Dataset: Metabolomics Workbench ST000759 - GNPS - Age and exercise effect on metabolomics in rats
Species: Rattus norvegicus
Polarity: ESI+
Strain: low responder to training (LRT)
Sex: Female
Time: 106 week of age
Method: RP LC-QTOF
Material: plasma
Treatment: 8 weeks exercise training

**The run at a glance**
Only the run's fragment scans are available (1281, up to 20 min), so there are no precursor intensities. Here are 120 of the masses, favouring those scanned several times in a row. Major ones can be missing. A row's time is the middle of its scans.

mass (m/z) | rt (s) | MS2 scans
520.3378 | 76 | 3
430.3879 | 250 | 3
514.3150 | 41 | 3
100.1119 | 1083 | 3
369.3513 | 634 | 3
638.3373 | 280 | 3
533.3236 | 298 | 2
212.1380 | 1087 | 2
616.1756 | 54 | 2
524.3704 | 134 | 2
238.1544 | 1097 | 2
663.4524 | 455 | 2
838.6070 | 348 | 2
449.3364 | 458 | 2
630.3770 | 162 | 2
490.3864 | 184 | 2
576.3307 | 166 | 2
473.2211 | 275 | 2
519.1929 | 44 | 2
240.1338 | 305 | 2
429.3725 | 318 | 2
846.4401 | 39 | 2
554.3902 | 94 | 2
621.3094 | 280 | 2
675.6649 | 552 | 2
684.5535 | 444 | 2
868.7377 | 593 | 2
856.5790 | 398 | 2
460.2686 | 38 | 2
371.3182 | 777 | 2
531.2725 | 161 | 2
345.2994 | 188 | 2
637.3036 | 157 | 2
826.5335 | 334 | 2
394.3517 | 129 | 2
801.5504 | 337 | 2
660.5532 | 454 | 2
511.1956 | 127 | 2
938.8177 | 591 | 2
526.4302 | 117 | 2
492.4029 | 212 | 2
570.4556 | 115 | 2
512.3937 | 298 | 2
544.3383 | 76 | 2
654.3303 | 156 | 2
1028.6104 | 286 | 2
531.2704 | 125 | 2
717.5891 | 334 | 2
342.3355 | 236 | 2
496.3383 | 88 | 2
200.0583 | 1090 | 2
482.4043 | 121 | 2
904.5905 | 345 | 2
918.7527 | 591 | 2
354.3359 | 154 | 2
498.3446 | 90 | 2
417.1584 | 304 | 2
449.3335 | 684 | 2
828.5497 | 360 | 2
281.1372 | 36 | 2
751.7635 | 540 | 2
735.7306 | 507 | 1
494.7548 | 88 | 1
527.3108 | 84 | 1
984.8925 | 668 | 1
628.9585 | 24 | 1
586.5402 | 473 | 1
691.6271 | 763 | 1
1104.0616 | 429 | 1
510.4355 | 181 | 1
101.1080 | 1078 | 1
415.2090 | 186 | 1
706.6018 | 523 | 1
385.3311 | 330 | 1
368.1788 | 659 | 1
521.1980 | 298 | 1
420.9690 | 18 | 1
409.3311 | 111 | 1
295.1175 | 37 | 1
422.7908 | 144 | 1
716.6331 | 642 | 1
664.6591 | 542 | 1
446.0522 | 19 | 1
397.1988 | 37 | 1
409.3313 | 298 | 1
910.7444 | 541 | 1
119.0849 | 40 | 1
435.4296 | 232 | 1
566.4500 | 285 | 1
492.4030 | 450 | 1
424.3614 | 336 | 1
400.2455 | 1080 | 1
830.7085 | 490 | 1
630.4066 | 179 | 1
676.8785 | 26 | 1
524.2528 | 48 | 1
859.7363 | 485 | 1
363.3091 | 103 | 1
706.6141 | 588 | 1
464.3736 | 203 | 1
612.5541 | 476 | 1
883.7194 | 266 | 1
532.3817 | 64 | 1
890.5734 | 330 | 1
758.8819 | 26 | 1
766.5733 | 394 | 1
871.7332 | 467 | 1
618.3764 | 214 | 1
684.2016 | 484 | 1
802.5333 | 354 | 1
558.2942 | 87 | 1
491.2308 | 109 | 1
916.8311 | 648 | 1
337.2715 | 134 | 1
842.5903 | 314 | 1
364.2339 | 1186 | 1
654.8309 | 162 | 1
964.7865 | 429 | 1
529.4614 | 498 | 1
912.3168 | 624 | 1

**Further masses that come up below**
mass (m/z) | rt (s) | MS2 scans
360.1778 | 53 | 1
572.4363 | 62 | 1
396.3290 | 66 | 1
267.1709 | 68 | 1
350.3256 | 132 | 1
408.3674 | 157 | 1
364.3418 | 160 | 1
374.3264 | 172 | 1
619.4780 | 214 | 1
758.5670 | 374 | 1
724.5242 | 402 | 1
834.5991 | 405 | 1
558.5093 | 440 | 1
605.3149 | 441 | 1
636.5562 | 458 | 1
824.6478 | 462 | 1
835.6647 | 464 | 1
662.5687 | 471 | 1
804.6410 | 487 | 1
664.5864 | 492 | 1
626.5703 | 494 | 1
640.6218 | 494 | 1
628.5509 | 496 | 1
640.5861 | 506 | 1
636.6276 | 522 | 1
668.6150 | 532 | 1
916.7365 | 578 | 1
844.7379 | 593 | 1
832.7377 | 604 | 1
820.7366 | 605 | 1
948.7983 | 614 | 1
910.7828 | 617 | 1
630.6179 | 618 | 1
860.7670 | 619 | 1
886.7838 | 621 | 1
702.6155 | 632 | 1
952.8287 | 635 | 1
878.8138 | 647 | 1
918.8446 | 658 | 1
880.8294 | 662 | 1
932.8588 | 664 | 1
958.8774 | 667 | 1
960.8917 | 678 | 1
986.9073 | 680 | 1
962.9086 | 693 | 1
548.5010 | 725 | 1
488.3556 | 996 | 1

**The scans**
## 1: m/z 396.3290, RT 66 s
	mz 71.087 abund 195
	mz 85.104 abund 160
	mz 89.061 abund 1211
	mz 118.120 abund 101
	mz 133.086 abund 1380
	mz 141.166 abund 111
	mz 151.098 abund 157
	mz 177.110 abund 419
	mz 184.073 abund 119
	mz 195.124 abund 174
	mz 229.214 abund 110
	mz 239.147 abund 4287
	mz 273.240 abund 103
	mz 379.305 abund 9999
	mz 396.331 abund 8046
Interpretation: Tentatively 2-[2-[2-[2-(2-decoxyethoxy)ethoxy]ethoxy]ethoxy]ethanol, CCCCCCCCCCOCCOCCOCCOCCOCCO or a related isomer (C20H42O6, [M+NH4]+).
Fragment ions:
396.331: precursor
379.305: C20H43O6+ (NH3 lost)
239.147: C10H23O6+
133.086: C6H13O3+
89.061: C4H9O2+
Candidates for C20H42O6 [M+NH4]+, with the chance of each:
2-[2-[2-[2-(2-decoxyethoxy)ethoxy]ethoxy]ethoxy]ethanol, CCCCCCCCCCOCCOCCOCCOCCOCCO (35%)
CC(C)CCCCCCCOCCOCCOCCOCCOCCO (11%)
CCCCCCC(C)CCOCCOCCOCCOCCOCCO (5%)
CCCCC(C)CCCCOCCOCCOCCOCCOCCO (5%)
CCCCCCCC(C)COCCOCCOCCOCCOCCO (5%)
other (39%)

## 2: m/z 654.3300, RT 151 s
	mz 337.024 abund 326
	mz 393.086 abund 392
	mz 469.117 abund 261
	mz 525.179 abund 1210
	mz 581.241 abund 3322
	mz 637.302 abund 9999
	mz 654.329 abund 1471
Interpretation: Tentatively CC(C)(C)c1ccc(OP2(=O)OCC3(CO2)COP(=O)(Oc2ccc(C(C)(C)C)cc2C(C)(C)C)OC3)c(C(C)(C)C)c1 (C33H50O8P2, [M+NH4]+).
Fragment ions:
654.329: precursor
637.302: C33H51O8P2+ (NH3 lost)
581.241: C29H43O8P2+ (C4H11N lost)
525.179: C25H35O8P2+
Candidates for C33H50O8P2 [M+NH4]+, with the chance of each:
CC(C)(C)c1ccc(OP2(=O)OCC3(CO2)COP(=O)(Oc2ccc(C(C)(C)C)cc2C(C)(C)C)OC3)c(C(C)(C)C)c1 (63%)
other (37%)

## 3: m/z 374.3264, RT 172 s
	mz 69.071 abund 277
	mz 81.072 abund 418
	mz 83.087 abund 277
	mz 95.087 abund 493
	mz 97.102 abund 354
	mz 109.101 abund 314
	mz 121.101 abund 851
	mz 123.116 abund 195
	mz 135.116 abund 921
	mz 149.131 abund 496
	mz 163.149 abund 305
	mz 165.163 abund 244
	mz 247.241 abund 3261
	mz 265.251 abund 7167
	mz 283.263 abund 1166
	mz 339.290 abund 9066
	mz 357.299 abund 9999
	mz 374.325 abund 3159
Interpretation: Lipid MG 18:1 (C21H40O4, [M+NH4]+); chains and positions are not fixed.
Fragment ions:
374.325: precursor
357.299: C21H41O4+ (NH3 lost)
339.290: C21H39O3+ (H2O + NH3 lost)
283.263: C18H35O2+ (C3H9NO2 lost)
265.251: C18H33O+
247.241: C18H31+
135.116: C10H15+
121.101: C9H13+

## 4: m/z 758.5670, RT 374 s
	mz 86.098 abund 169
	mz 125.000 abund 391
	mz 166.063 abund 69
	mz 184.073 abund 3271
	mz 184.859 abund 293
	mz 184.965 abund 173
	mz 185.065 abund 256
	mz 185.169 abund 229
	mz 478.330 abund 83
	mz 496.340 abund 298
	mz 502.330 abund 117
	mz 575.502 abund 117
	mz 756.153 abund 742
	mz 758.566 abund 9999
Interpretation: PC 34:2, C42H80NO8P, [M+H]+; phosphatidylcholine by its class-specific fragments. Sum composition; the individual chains are not resolved.
Fragment ions:
758.566: precursor
496.340: C24H51NO7P+
184.073: C5H15NO4P+
125.000: C2H6O4P+

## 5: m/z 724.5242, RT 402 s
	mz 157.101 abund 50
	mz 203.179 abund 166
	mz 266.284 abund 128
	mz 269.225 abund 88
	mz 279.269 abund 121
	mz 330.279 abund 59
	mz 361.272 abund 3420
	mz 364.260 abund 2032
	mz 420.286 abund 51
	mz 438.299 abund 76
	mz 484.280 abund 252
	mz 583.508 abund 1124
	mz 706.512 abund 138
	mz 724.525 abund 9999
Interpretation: A weak lead: PE O-36:5, C41H74NO7P, [M+H]+.
Fragment ions:
724.525: precursor
583.508: C39H67O3+
484.280: C25H43NO6P+
364.260: C18H39NO4P+
361.272: C23H37O3+
203.179: C15H23+

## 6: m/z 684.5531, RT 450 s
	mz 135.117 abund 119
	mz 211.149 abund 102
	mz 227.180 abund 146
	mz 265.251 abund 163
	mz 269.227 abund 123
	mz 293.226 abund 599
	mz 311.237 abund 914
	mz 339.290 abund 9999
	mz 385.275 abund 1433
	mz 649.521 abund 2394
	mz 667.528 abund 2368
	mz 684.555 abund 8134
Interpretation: The fragments point to diacylglycerol: DG 18:1_22:6, C43H70O5, [M+NH4]+.
Fragment ions:
684.555: precursor
667.528: C43H71O5+ (NH3 lost)
649.521: C43H69O4+ (H2O + NH3 lost)
385.275: C25H37O3+
339.290: C21H39O3+
311.237: C22H31O+
293.226: C22H29+

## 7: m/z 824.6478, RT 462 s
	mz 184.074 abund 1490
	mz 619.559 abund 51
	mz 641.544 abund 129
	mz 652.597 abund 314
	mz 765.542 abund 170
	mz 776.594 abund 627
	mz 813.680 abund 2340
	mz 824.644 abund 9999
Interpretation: [M+H]+ of PC O-40:4, C48H90NO7P (rule-based lipid annotation).
Fragment ions:
824.644: precursor
776.594: C46H83NO6P+
184.074: C5H15NO4P+

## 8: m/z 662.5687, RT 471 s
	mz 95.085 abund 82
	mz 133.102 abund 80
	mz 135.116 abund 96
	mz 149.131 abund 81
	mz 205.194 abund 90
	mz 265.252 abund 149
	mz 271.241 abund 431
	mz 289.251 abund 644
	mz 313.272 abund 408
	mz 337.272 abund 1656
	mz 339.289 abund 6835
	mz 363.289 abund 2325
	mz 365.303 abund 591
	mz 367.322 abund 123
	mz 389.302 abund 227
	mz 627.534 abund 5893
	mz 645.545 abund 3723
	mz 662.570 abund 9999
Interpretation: Fragments are those of a diacylglycerol. Mass fits DG 18:1_20:3, C41H72O5, as [M+NH4]+. Double-bond positions are not determined.
Fragment ions:
662.570: precursor
645.545: C41H73O5+ (NH3 lost)
627.534: C41H71O4+ (H2O + NH3 lost)
365.303: C23H41O3+
363.289: C23H39O3+
339.289: C21H39O3+
337.272: C21H37O3+
271.241: C20H31+

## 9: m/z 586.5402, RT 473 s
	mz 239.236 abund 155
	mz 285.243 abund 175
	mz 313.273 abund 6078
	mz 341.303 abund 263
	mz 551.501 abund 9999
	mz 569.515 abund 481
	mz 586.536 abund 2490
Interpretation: Fragments are those of a diacylglycerol. Mass fits DG 16:0_16:0, C35H68O5, as [M+NH4]+.
Fragment ions:
586.536: precursor
569.515: C35H69O5+ (NH3 lost)
551.501: C35H67O4+ (H2O + NH3 lost)
313.273: C19H37O3+

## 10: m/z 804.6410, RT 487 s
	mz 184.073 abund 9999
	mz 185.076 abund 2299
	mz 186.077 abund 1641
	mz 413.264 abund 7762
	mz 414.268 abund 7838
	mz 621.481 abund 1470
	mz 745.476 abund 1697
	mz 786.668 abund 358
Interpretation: Level 3: PC 37:0 | C45H90NO8P | [M+H]+.
Fragment ions:
413.264: C19H42O7P+
184.073: C5H15NO4P+

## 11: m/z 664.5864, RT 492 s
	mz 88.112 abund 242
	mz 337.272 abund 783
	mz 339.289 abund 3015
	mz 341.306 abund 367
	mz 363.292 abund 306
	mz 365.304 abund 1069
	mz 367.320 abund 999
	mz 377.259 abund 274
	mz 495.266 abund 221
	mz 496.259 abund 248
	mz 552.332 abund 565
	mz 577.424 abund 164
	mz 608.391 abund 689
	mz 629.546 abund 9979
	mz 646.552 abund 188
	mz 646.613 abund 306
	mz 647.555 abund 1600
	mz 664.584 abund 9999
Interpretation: Lipid: DG 38:3 (C41H74O5, [M+NH4]+). Only the total of carbons and double bonds is known.
Fragment ions:
664.584: precursor
367.320: C23H43O3+
365.304: C23H41O3+
339.289: C21H39O3+
337.272: C21H37O3+

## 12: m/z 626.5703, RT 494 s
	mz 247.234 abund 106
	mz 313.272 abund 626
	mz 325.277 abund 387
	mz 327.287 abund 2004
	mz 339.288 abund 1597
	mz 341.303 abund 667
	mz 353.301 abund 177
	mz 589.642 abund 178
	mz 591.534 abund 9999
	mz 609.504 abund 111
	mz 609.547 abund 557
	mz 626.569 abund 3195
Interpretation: Level 3: DG 17:0_18:1 | C38H72O5 | [M+NH4]+.
Fragment ions:
626.569: precursor
609.547: C38H73O5+ (NH3 lost)
591.534: C38H71O4+ (H2O + NH3 lost)
341.303: C21H41O3+
339.288: C21H39O3+

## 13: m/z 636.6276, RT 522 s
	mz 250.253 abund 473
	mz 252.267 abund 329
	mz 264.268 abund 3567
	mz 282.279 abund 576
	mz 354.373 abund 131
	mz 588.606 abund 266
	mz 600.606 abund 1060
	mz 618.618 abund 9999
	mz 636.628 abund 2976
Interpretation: [M+H]+ of Cer 18:1;O2/23:0, C41H81NO3 (rule-based lipid annotation). Double-bond positions are not determined.
Fragment ions:
636.628: precursor
618.618: C41H80NO2+ (H2O lost)
600.606: C41H78NO+ (2 H2O lost)
282.279: C18H36NO+
264.268: C18H34N+
250.253: C17H32N+

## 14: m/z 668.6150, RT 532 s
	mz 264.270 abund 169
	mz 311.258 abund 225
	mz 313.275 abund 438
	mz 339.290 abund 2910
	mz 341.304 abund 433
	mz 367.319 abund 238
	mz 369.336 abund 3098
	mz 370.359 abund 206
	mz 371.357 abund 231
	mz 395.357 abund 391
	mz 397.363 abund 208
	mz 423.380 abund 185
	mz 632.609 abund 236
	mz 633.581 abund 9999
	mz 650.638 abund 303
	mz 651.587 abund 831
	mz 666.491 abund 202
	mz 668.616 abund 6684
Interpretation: Fragments are those of a diacylglycerol. Mass fits DG 18:1_20:0, C41H78O5, as [M+NH4]+. Double-bond positions are not determined.
Fragment ions:
668.616: precursor
633.581: C41H77O4+ (H2O + NH3 lost)
369.336: C23H45O3+
341.304: C21H41O3+
339.290: C21H39O3+
313.275: C19H37O3+

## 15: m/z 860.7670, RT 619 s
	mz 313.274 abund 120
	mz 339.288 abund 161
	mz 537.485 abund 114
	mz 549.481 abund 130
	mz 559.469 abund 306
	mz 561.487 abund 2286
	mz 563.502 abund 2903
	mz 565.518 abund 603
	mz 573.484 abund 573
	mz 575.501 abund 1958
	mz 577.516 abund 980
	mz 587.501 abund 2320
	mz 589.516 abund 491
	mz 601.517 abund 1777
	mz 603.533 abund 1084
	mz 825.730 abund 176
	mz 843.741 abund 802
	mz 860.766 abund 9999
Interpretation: triacylglycerol; TG 51:3; C54H98O6; [M+NH4]+.
Fragment ions:
860.766: precursor
843.741: C54H99O6+ (NH3 lost)
825.730: C54H97O5+ (H2O + NH3 lost)
603.533: C39H71O4+
601.517: C39H69O4+
589.516: C38H69O4+
587.501: C38H67O4+
577.516: C37H69O4+
575.501: C37H67O4+
565.518: C36H69O4+
563.502: C36H67O4+
561.487: C36H65O4+
559.469: C36H63O4+
339.288: C21H39O3+
313.274: C19H37O3+

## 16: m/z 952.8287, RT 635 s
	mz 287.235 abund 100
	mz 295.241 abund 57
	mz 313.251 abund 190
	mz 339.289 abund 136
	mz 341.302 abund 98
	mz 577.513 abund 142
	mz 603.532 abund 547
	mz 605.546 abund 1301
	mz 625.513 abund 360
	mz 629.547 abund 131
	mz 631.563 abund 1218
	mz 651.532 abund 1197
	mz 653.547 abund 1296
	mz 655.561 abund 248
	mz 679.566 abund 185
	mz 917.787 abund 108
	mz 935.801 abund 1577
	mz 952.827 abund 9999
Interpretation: triacylglycerol; TG 58:6; C61H106O6; [M+NH4]+. Sum composition; the individual chains are not resolved.
Fragment ions:
952.827: precursor
935.801: C61H107O6+ (NH3 lost)
679.566: C45H75O4+
653.547: C43H73O4+
651.532: C43H71O4+
631.563: C41H75O4+
629.547: C41H73O4+
603.532: C39H71O4+
339.289: C21H39O3+
313.251: C22H33O+
287.235: C20H31O+

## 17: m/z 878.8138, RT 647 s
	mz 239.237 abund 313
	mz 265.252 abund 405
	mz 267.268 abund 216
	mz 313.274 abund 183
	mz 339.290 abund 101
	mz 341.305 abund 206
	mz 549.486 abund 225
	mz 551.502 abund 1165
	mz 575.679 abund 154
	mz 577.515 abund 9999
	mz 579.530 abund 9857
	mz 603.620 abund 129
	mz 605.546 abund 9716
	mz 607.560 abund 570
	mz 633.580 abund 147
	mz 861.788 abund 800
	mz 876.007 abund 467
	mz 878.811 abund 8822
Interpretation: [M+NH4]+ of TG 52:1, C55H104O6 (rule-based lipid annotation). Only the total of carbons and double bonds is known.
Fragment ions:
878.811: precursor
861.788: C55H105O6+ (NH3 lost)
551.502: C35H67O4+
265.252: C18H33O+

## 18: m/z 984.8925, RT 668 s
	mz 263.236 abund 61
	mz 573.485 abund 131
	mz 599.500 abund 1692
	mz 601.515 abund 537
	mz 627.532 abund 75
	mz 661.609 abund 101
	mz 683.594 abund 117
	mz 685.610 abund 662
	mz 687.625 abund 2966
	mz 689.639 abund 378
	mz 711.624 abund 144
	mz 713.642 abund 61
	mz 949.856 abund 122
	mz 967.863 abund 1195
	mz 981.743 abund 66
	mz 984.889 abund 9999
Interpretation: [M+NH4]+ of TG 60:4, C63H114O6 (rule-based lipid annotation).
Fragment ions:
984.889: precursor
967.863: C63H115O6+ (NH3 lost)
949.856: C63H113O5+ (H2O + NH3 lost)
687.625: C45H83O4+
685.610: C45H81O4+
599.500: C39H67O4+
573.485: C37H65O4+

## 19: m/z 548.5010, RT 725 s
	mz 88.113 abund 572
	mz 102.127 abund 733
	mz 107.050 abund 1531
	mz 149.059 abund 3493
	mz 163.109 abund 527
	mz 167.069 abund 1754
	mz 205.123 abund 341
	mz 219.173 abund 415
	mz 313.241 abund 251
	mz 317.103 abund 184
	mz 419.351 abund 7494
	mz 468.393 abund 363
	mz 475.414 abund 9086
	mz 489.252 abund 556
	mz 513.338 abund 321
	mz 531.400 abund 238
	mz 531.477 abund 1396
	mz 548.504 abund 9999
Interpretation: Likely Irganox 1076, CCCCCCCCCCCCCCCCCCOC(=O)CCc1cc(C(C)(C)C)c(O)c(C(C)(C)C)c1 or a close isomer (C35H62O3, [M+NH4]+).
Fragment ions:
548.504: precursor
531.477: C35H63O3+ (NH3 lost)
475.414: C31H55O3+ (C4H11N lost)
419.351: C27H47O3+
167.069: C9H11O3+
149.059: C9H9O2+
107.050: C7H7O+
Candidates for C35H62O3 [M+NH4]+, with the chance of each:
Irganox 1076, CCCCCCCCCCCCCCCCCCOC(=O)CCc1cc(C(C)(C)C)c(O)c(C(C)(C)C)c1 (38%)
octadecyl 3-(2,3-ditert-butyl-4-hydroxyphenyl)propanoate, CCCCCCCCCCCCCCCCCCOC(=O)CCc1ccc(O)c(C(C)(C)C)c1C(C)(C)C (3%)
other (59%)

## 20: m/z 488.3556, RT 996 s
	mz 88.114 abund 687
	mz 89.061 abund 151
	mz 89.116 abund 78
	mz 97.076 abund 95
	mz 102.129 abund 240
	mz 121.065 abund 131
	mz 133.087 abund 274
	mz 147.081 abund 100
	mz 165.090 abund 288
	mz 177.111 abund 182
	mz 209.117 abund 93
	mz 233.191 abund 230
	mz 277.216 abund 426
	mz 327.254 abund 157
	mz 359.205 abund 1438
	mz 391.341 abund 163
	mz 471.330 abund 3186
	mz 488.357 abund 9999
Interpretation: Tentatively CC(C)(C)CC(C)(C)c1ccc(OCCOCCOCCOCCOCCOCCO)cc1 or a related isomer (C26H46O7, [M+NH4]+). Likely class: Benzene and substituted derivatives.
Fragment ions:
488.357: precursor
471.330: C26H47O7+ (NH3 lost)
391.341: C22H47O5+ (C4H3NO2 lost)
359.205: C18H31O7+
327.254: C19H35O4+
233.191: C16H25O+
165.090: C10H13O2+
121.065: C8H9O+
Candidates for C26H46O7 [M+NH4]+, with the chance of each:
CC(C)(C)CC(C)(C)c1ccc(OCCOCCOCCOCCOCCOCCO)cc1 (45%)
other (55%)

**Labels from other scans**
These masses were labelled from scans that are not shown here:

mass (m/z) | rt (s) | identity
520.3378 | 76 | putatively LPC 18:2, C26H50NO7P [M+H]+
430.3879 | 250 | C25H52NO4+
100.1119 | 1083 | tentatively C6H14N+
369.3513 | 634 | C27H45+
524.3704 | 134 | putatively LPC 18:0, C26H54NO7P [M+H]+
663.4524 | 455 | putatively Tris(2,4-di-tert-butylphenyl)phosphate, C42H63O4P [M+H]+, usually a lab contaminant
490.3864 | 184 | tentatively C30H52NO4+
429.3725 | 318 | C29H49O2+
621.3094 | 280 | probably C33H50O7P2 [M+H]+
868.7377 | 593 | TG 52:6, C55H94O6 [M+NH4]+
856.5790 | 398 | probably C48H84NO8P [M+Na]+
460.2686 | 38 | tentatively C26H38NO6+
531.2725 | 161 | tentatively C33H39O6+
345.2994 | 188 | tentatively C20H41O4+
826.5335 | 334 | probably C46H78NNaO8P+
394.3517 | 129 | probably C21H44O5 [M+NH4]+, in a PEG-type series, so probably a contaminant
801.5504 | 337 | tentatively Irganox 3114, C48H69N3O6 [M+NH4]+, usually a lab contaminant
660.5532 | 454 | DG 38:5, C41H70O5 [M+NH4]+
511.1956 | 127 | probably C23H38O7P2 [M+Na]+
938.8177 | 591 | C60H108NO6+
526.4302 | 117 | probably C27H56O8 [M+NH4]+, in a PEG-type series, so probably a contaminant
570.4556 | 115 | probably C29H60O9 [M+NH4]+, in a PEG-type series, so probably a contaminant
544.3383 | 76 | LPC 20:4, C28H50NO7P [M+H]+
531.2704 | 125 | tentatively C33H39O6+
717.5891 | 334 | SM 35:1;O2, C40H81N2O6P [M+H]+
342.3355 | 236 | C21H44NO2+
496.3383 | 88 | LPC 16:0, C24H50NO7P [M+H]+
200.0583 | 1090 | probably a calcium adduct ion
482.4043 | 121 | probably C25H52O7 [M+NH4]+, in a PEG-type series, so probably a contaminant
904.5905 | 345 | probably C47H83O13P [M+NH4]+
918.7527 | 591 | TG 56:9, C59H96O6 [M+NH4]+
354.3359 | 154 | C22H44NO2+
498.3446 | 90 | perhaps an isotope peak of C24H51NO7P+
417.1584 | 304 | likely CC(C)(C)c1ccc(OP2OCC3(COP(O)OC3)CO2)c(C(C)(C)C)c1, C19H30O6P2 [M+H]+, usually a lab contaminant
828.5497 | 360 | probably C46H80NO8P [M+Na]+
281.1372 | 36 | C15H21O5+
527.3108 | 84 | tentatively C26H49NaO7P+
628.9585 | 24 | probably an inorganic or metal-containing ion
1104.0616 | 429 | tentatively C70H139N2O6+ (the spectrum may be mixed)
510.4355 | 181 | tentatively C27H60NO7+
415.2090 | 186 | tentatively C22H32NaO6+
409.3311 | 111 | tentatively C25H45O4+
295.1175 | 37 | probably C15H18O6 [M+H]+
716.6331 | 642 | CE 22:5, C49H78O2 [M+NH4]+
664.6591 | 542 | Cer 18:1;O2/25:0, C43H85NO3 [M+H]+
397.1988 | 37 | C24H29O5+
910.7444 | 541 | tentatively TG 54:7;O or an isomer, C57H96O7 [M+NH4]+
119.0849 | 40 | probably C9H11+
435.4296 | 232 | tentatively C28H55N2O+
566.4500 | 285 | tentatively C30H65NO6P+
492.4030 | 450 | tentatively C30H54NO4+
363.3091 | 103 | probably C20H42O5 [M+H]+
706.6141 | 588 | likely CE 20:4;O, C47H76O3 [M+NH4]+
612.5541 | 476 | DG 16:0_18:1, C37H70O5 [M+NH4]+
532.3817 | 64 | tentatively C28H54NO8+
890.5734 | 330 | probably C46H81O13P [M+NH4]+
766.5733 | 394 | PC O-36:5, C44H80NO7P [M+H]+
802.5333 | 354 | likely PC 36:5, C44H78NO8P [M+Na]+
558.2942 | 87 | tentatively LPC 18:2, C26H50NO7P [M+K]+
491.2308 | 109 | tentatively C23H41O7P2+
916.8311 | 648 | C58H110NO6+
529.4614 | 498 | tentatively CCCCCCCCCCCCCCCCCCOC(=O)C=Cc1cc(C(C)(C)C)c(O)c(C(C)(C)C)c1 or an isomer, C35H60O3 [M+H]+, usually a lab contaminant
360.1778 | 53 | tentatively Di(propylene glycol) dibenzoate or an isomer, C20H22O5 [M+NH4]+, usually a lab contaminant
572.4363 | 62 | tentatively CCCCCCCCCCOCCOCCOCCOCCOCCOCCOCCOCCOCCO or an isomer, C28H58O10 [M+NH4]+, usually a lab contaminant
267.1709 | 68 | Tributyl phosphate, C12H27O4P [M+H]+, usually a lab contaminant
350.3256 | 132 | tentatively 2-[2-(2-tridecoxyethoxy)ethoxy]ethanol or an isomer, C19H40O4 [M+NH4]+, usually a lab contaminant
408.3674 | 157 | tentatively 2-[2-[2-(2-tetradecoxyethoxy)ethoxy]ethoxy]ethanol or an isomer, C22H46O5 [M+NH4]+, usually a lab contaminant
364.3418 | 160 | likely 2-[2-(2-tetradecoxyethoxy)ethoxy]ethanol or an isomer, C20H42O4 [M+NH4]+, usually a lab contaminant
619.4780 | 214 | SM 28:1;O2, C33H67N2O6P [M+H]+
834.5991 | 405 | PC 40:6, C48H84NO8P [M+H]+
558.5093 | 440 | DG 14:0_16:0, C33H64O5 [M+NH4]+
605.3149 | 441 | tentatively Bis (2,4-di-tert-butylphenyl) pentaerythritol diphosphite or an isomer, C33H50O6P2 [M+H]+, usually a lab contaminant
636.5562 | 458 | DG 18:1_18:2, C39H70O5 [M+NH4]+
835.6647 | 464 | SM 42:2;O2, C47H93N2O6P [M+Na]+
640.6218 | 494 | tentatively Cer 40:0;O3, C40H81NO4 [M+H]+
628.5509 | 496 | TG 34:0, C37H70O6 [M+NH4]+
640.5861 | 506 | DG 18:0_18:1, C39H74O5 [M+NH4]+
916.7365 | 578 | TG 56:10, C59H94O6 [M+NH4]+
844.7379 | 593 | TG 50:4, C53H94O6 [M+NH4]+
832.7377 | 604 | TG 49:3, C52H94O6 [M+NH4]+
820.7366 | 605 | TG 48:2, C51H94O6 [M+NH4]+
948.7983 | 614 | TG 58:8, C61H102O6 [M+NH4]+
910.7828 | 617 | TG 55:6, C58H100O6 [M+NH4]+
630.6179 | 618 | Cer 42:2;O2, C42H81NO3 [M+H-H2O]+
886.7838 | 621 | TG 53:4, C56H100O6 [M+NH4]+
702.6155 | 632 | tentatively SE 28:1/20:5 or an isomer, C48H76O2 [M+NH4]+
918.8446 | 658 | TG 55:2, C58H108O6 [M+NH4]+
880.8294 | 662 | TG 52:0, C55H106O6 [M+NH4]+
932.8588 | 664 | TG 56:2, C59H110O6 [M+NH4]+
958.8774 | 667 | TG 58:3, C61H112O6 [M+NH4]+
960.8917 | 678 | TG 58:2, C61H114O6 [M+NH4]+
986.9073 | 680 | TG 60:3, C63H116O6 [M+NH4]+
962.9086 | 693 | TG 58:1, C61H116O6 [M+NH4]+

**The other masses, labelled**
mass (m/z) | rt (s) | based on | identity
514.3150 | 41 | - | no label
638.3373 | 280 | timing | probably [M+NH4]+ of the molecule that gives 621.3094 (C33H50O7P2)
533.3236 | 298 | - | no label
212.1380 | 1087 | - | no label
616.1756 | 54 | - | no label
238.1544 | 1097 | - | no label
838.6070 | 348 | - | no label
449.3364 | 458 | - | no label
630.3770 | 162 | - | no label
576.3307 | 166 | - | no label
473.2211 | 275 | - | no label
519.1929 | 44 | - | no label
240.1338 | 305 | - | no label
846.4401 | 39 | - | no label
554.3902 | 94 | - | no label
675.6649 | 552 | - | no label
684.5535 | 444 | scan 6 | DG 18:1_22:6, C43H70O5 [M+NH4]+
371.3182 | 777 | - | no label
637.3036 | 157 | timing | probably [M+H]+ of the molecule that gives 654.3303 (C33H50O8P2), usually a lab contaminant
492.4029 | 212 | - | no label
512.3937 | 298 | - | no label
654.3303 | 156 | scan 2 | tentatively CC(C)(C)c1ccc(OP2(=O)OCC3(CO2)COP(=O)(Oc2ccc(C(C)(C)C)cc2C(C)(C)C)OC3)c(C(C)(C)C)c1, C33H50O8P2 [M+NH4]+, usually a lab contaminant
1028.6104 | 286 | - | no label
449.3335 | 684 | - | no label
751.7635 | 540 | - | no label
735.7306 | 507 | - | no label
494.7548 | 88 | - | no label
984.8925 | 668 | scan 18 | TG 60:4, C63H114O6 [M+NH4]+
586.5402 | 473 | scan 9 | DG 16:0_16:0, C35H68O5 [M+NH4]+
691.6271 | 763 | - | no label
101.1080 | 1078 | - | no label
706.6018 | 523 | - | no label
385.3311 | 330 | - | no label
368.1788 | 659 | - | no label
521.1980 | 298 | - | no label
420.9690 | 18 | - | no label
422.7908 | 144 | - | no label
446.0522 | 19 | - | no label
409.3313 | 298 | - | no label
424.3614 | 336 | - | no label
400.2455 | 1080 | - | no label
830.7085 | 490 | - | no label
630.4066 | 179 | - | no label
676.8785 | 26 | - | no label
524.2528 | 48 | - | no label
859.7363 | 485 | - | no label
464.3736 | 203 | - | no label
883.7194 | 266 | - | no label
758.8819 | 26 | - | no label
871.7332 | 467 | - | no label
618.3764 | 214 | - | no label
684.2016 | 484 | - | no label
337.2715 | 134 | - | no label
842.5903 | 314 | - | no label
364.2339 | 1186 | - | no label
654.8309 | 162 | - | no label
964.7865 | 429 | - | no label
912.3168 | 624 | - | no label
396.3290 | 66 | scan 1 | tentatively 2-[2-[2-[2-(2-decoxyethoxy)ethoxy]ethoxy]ethoxy]ethanol or an isomer, C20H42O6 [M+NH4]+, usually a lab contaminant
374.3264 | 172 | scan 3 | MG 18:1, C21H40O4 [M+NH4]+
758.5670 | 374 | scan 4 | PC 34:2, C42H80NO8P [M+H]+
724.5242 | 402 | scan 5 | tentatively PE O-36:5, C41H74NO7P [M+H]+
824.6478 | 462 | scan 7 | PC O-40:4, C48H90NO7P [M+H]+
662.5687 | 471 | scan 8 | DG 18:1_20:3, C41H72O5 [M+NH4]+
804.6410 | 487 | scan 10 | PC 37:0, C45H90NO8P [M+H]+
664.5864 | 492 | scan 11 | DG 38:3, C41H74O5 [M+NH4]+
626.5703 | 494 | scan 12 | DG 17:0_18:1, C38H72O5 [M+NH4]+
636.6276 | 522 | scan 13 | Cer 18:1;O2/23:0, C41H81NO3 [M+H]+
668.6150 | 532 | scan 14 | DG 18:1_20:0, C41H78O5 [M+NH4]+
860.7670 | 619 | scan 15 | TG 51:3, C54H98O6 [M+NH4]+
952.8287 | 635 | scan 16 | TG 58:6, C61H106O6 [M+NH4]+
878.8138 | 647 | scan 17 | TG 52:1, C55H104O6 [M+NH4]+
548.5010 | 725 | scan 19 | likely Irganox 1076 or an isomer, C35H62O3 [M+NH4]+, usually a lab contaminant
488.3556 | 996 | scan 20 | tentatively CC(C)(C)CC(C)(C)c1ccc(OCCOCCOCCOCCOCCOCCO)cc1 or an isomer, C26H46O7 [M+NH4]+, usually a lab contaminant

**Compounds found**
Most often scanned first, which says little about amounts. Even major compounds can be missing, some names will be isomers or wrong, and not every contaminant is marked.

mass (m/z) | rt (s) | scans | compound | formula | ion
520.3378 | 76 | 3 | putatively LPC 18:2 | C26H50NO7P | [M+H]+
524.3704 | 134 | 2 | putatively LPC 18:0 | C26H54NO7P | [M+H]+
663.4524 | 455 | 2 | putatively Tris(2,4-di-tert-butylphenyl)phosphate, usually a lab contaminant | C42H63O4P | [M+H]+
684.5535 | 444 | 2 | DG 18:1_22:6 | C43H70O5 | [M+NH4]+
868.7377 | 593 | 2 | TG 52:6 | C55H94O6 | [M+NH4]+
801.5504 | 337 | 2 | tentatively Irganox 3114, usually a lab contaminant | C48H69N3O6 | [M+NH4]+
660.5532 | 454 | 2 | DG 38:5 | C41H70O5 | [M+NH4]+
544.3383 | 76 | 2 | LPC 20:4 | C28H50NO7P | [M+H]+
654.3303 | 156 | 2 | tentatively CC(C)(C)c1ccc(OP2(=O)OCC3(CO2)COP(=O)(Oc2ccc(C(C)(C)C)cc2C(C)(C)C)OC3)c(C(C)(C)C)c1, usually a lab contaminant | C33H50O8P2 | [M+NH4]+
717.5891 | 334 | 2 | SM 35:1;O2 | C40H81N2O6P | [M+H]+
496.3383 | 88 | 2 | LPC 16:0 | C24H50NO7P | [M+H]+
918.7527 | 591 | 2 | TG 56:9 | C59H96O6 | [M+NH4]+
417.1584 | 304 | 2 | likely CC(C)(C)c1ccc(OP2OCC3(COP(O)OC3)CO2)c(C(C)(C)C)c1, usually a lab contaminant | C19H30O6P2 | [M+H]+
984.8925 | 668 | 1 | TG 60:4 | C63H114O6 | [M+NH4]+
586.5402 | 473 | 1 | DG 16:0_16:0 | C35H68O5 | [M+NH4]+
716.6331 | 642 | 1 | CE 22:5 | C49H78O2 | [M+NH4]+
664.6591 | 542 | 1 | Cer 18:1;O2/25:0 | C43H85NO3 | [M+H]+
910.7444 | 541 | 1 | tentatively TG 54:7;O or an isomer | C57H96O7 | [M+NH4]+
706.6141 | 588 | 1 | likely CE 20:4;O | C47H76O3 | [M+NH4]+
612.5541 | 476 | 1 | DG 16:0_18:1 | C37H70O5 | [M+NH4]+
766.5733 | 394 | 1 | PC O-36:5 | C44H80NO7P | [M+H]+
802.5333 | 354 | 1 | likely PC 36:5 | C44H78NO8P | [M+Na]+
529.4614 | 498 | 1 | tentatively CCCCCCCCCCCCCCCCCCOC(=O)C=Cc1cc(C(C)(C)C)c(O)c(C(C)(C)C)c1 or an isomer, usually a lab contaminant | C35H60O3 | [M+H]+
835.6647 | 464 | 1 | SM 42:2;O2 | C47H93N2O6P | [M+Na]+
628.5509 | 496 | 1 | TG 34:0 | C37H70O6 | [M+NH4]+
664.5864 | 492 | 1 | DG 38:3 | C41H74O5 | [M+NH4]+
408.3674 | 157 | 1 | tentatively 2-[2-[2-(2-tetradecoxyethoxy)ethoxy]ethoxy]ethanol or an isomer, usually a lab contaminant | C22H46O5 | [M+NH4]+
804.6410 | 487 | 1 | PC 37:0 | C45H90NO8P | [M+H]+
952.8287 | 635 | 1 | TG 58:6 | C61H106O6 | [M+NH4]+
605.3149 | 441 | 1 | tentatively Bis (2,4-di-tert-butylphenyl) pentaerythritol diphosphite or an isomer, usually a lab contaminant | C33H50O6P2 | [M+H]+
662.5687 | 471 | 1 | DG 18:1_20:3 | C41H72O5 | [M+NH4]+
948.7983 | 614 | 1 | TG 58:8 | C61H102O6 | [M+NH4]+
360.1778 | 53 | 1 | tentatively Di(propylene glycol) dibenzoate or an isomer, usually a lab contaminant | C20H22O5 | [M+NH4]+
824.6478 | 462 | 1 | PC O-40:4 | C48H90NO7P | [M+H]+
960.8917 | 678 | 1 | TG 58:2 | C61H114O6 | [M+NH4]+
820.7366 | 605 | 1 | TG 48:2 | C51H94O6 | [M+NH4]+
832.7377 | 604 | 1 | TG 49:3 | C52H94O6 | [M+NH4]+
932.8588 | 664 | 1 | TG 56:2 | C59H110O6 | [M+NH4]+
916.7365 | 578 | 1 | TG 56:10 | C59H94O6 | [M+NH4]+
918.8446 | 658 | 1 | TG 55:2 | C58H108O6 | [M+NH4]+
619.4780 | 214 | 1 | SM 28:1;O2 | C33H67N2O6P | [M+H]+
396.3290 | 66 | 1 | tentatively 2-[2-[2-[2-(2-decoxyethoxy)ethoxy]ethoxy]ethoxy]ethanol or an isomer, usually a lab contaminant | C20H42O6 | [M+NH4]+
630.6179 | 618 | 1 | Cer 42:2;O2 | C42H81NO3 | [M+H-H2O]+
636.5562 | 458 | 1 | DG 18:1_18:2 | C39H70O5 | [M+NH4]+
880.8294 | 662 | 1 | TG 52:0 | C55H106O6 | [M+NH4]+
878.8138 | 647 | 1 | TG 52:1 | C55H104O6 | [M+NH4]+
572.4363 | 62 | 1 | tentatively CCCCCCCCCCOCCOCCOCCOCCOCCOCCOCCOCCOCCO or an isomer, usually a lab contaminant | C28H58O10 | [M+NH4]+
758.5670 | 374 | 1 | PC 34:2 | C42H80NO8P | [M+H]+
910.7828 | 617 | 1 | TG 55:6 | C58H100O6 | [M+NH4]+
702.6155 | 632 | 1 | tentatively SE 28:1/20:5 or an isomer | C48H76O2 | [M+NH4]+
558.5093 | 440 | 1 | DG 14:0_16:0 | C33H64O5 | [M+NH4]+
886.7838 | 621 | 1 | TG 53:4 | C56H100O6 | [M+NH4]+
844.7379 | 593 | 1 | TG 50:4 | C53H94O6 | [M+NH4]+
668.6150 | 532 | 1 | DG 18:1_20:0 | C41H78O5 | [M+NH4]+
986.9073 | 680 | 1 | TG 60:3 | C63H116O6 | [M+NH4]+
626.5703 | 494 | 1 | DG 17:0_18:1 | C38H72O5 | [M+NH4]+
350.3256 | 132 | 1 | tentatively 2-[2-(2-tridecoxyethoxy)ethoxy]ethanol or an isomer, usually a lab contaminant | C19H40O4 | [M+NH4]+
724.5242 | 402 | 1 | tentatively PE O-36:5 | C41H74NO7P | [M+H]+
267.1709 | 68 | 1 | Tributyl phosphate, usually a lab contaminant | C12H27O4P | [M+H]+
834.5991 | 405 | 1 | PC 40:6 | C48H84NO8P | [M+H]+
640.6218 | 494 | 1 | tentatively Cer 40:0;O3 | C40H81NO4 | [M+H]+
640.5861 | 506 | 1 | DG 18:0_18:1 | C39H74O5 | [M+NH4]+
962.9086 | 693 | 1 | TG 58:1 | C61H116O6 | [M+NH4]+
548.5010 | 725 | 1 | likely Irganox 1076 or an isomer, usually a lab contaminant | C35H62O3 | [M+NH4]+
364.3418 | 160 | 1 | likely 2-[2-(2-tetradecoxyethoxy)ethoxy]ethanol or an isomer, usually a lab contaminant | C20H42O4 | [M+NH4]+
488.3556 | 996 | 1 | tentatively CC(C)(C)CC(C)(C)c1ccc(OCCOCCOCCOCCOCCOCCO)cc1 or an isomer, usually a lab contaminant | C26H46O7 | [M+NH4]+
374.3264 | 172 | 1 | MG 18:1 | C21H40O4 | [M+NH4]+
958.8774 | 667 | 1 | TG 58:3 | C61H112O6 | [M+NH4]+
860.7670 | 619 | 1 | TG 51:3 | C54H98O6 | [M+NH4]+
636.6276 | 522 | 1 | Cer 18:1;O2/23:0 | C41H81NO3 | [M+H]+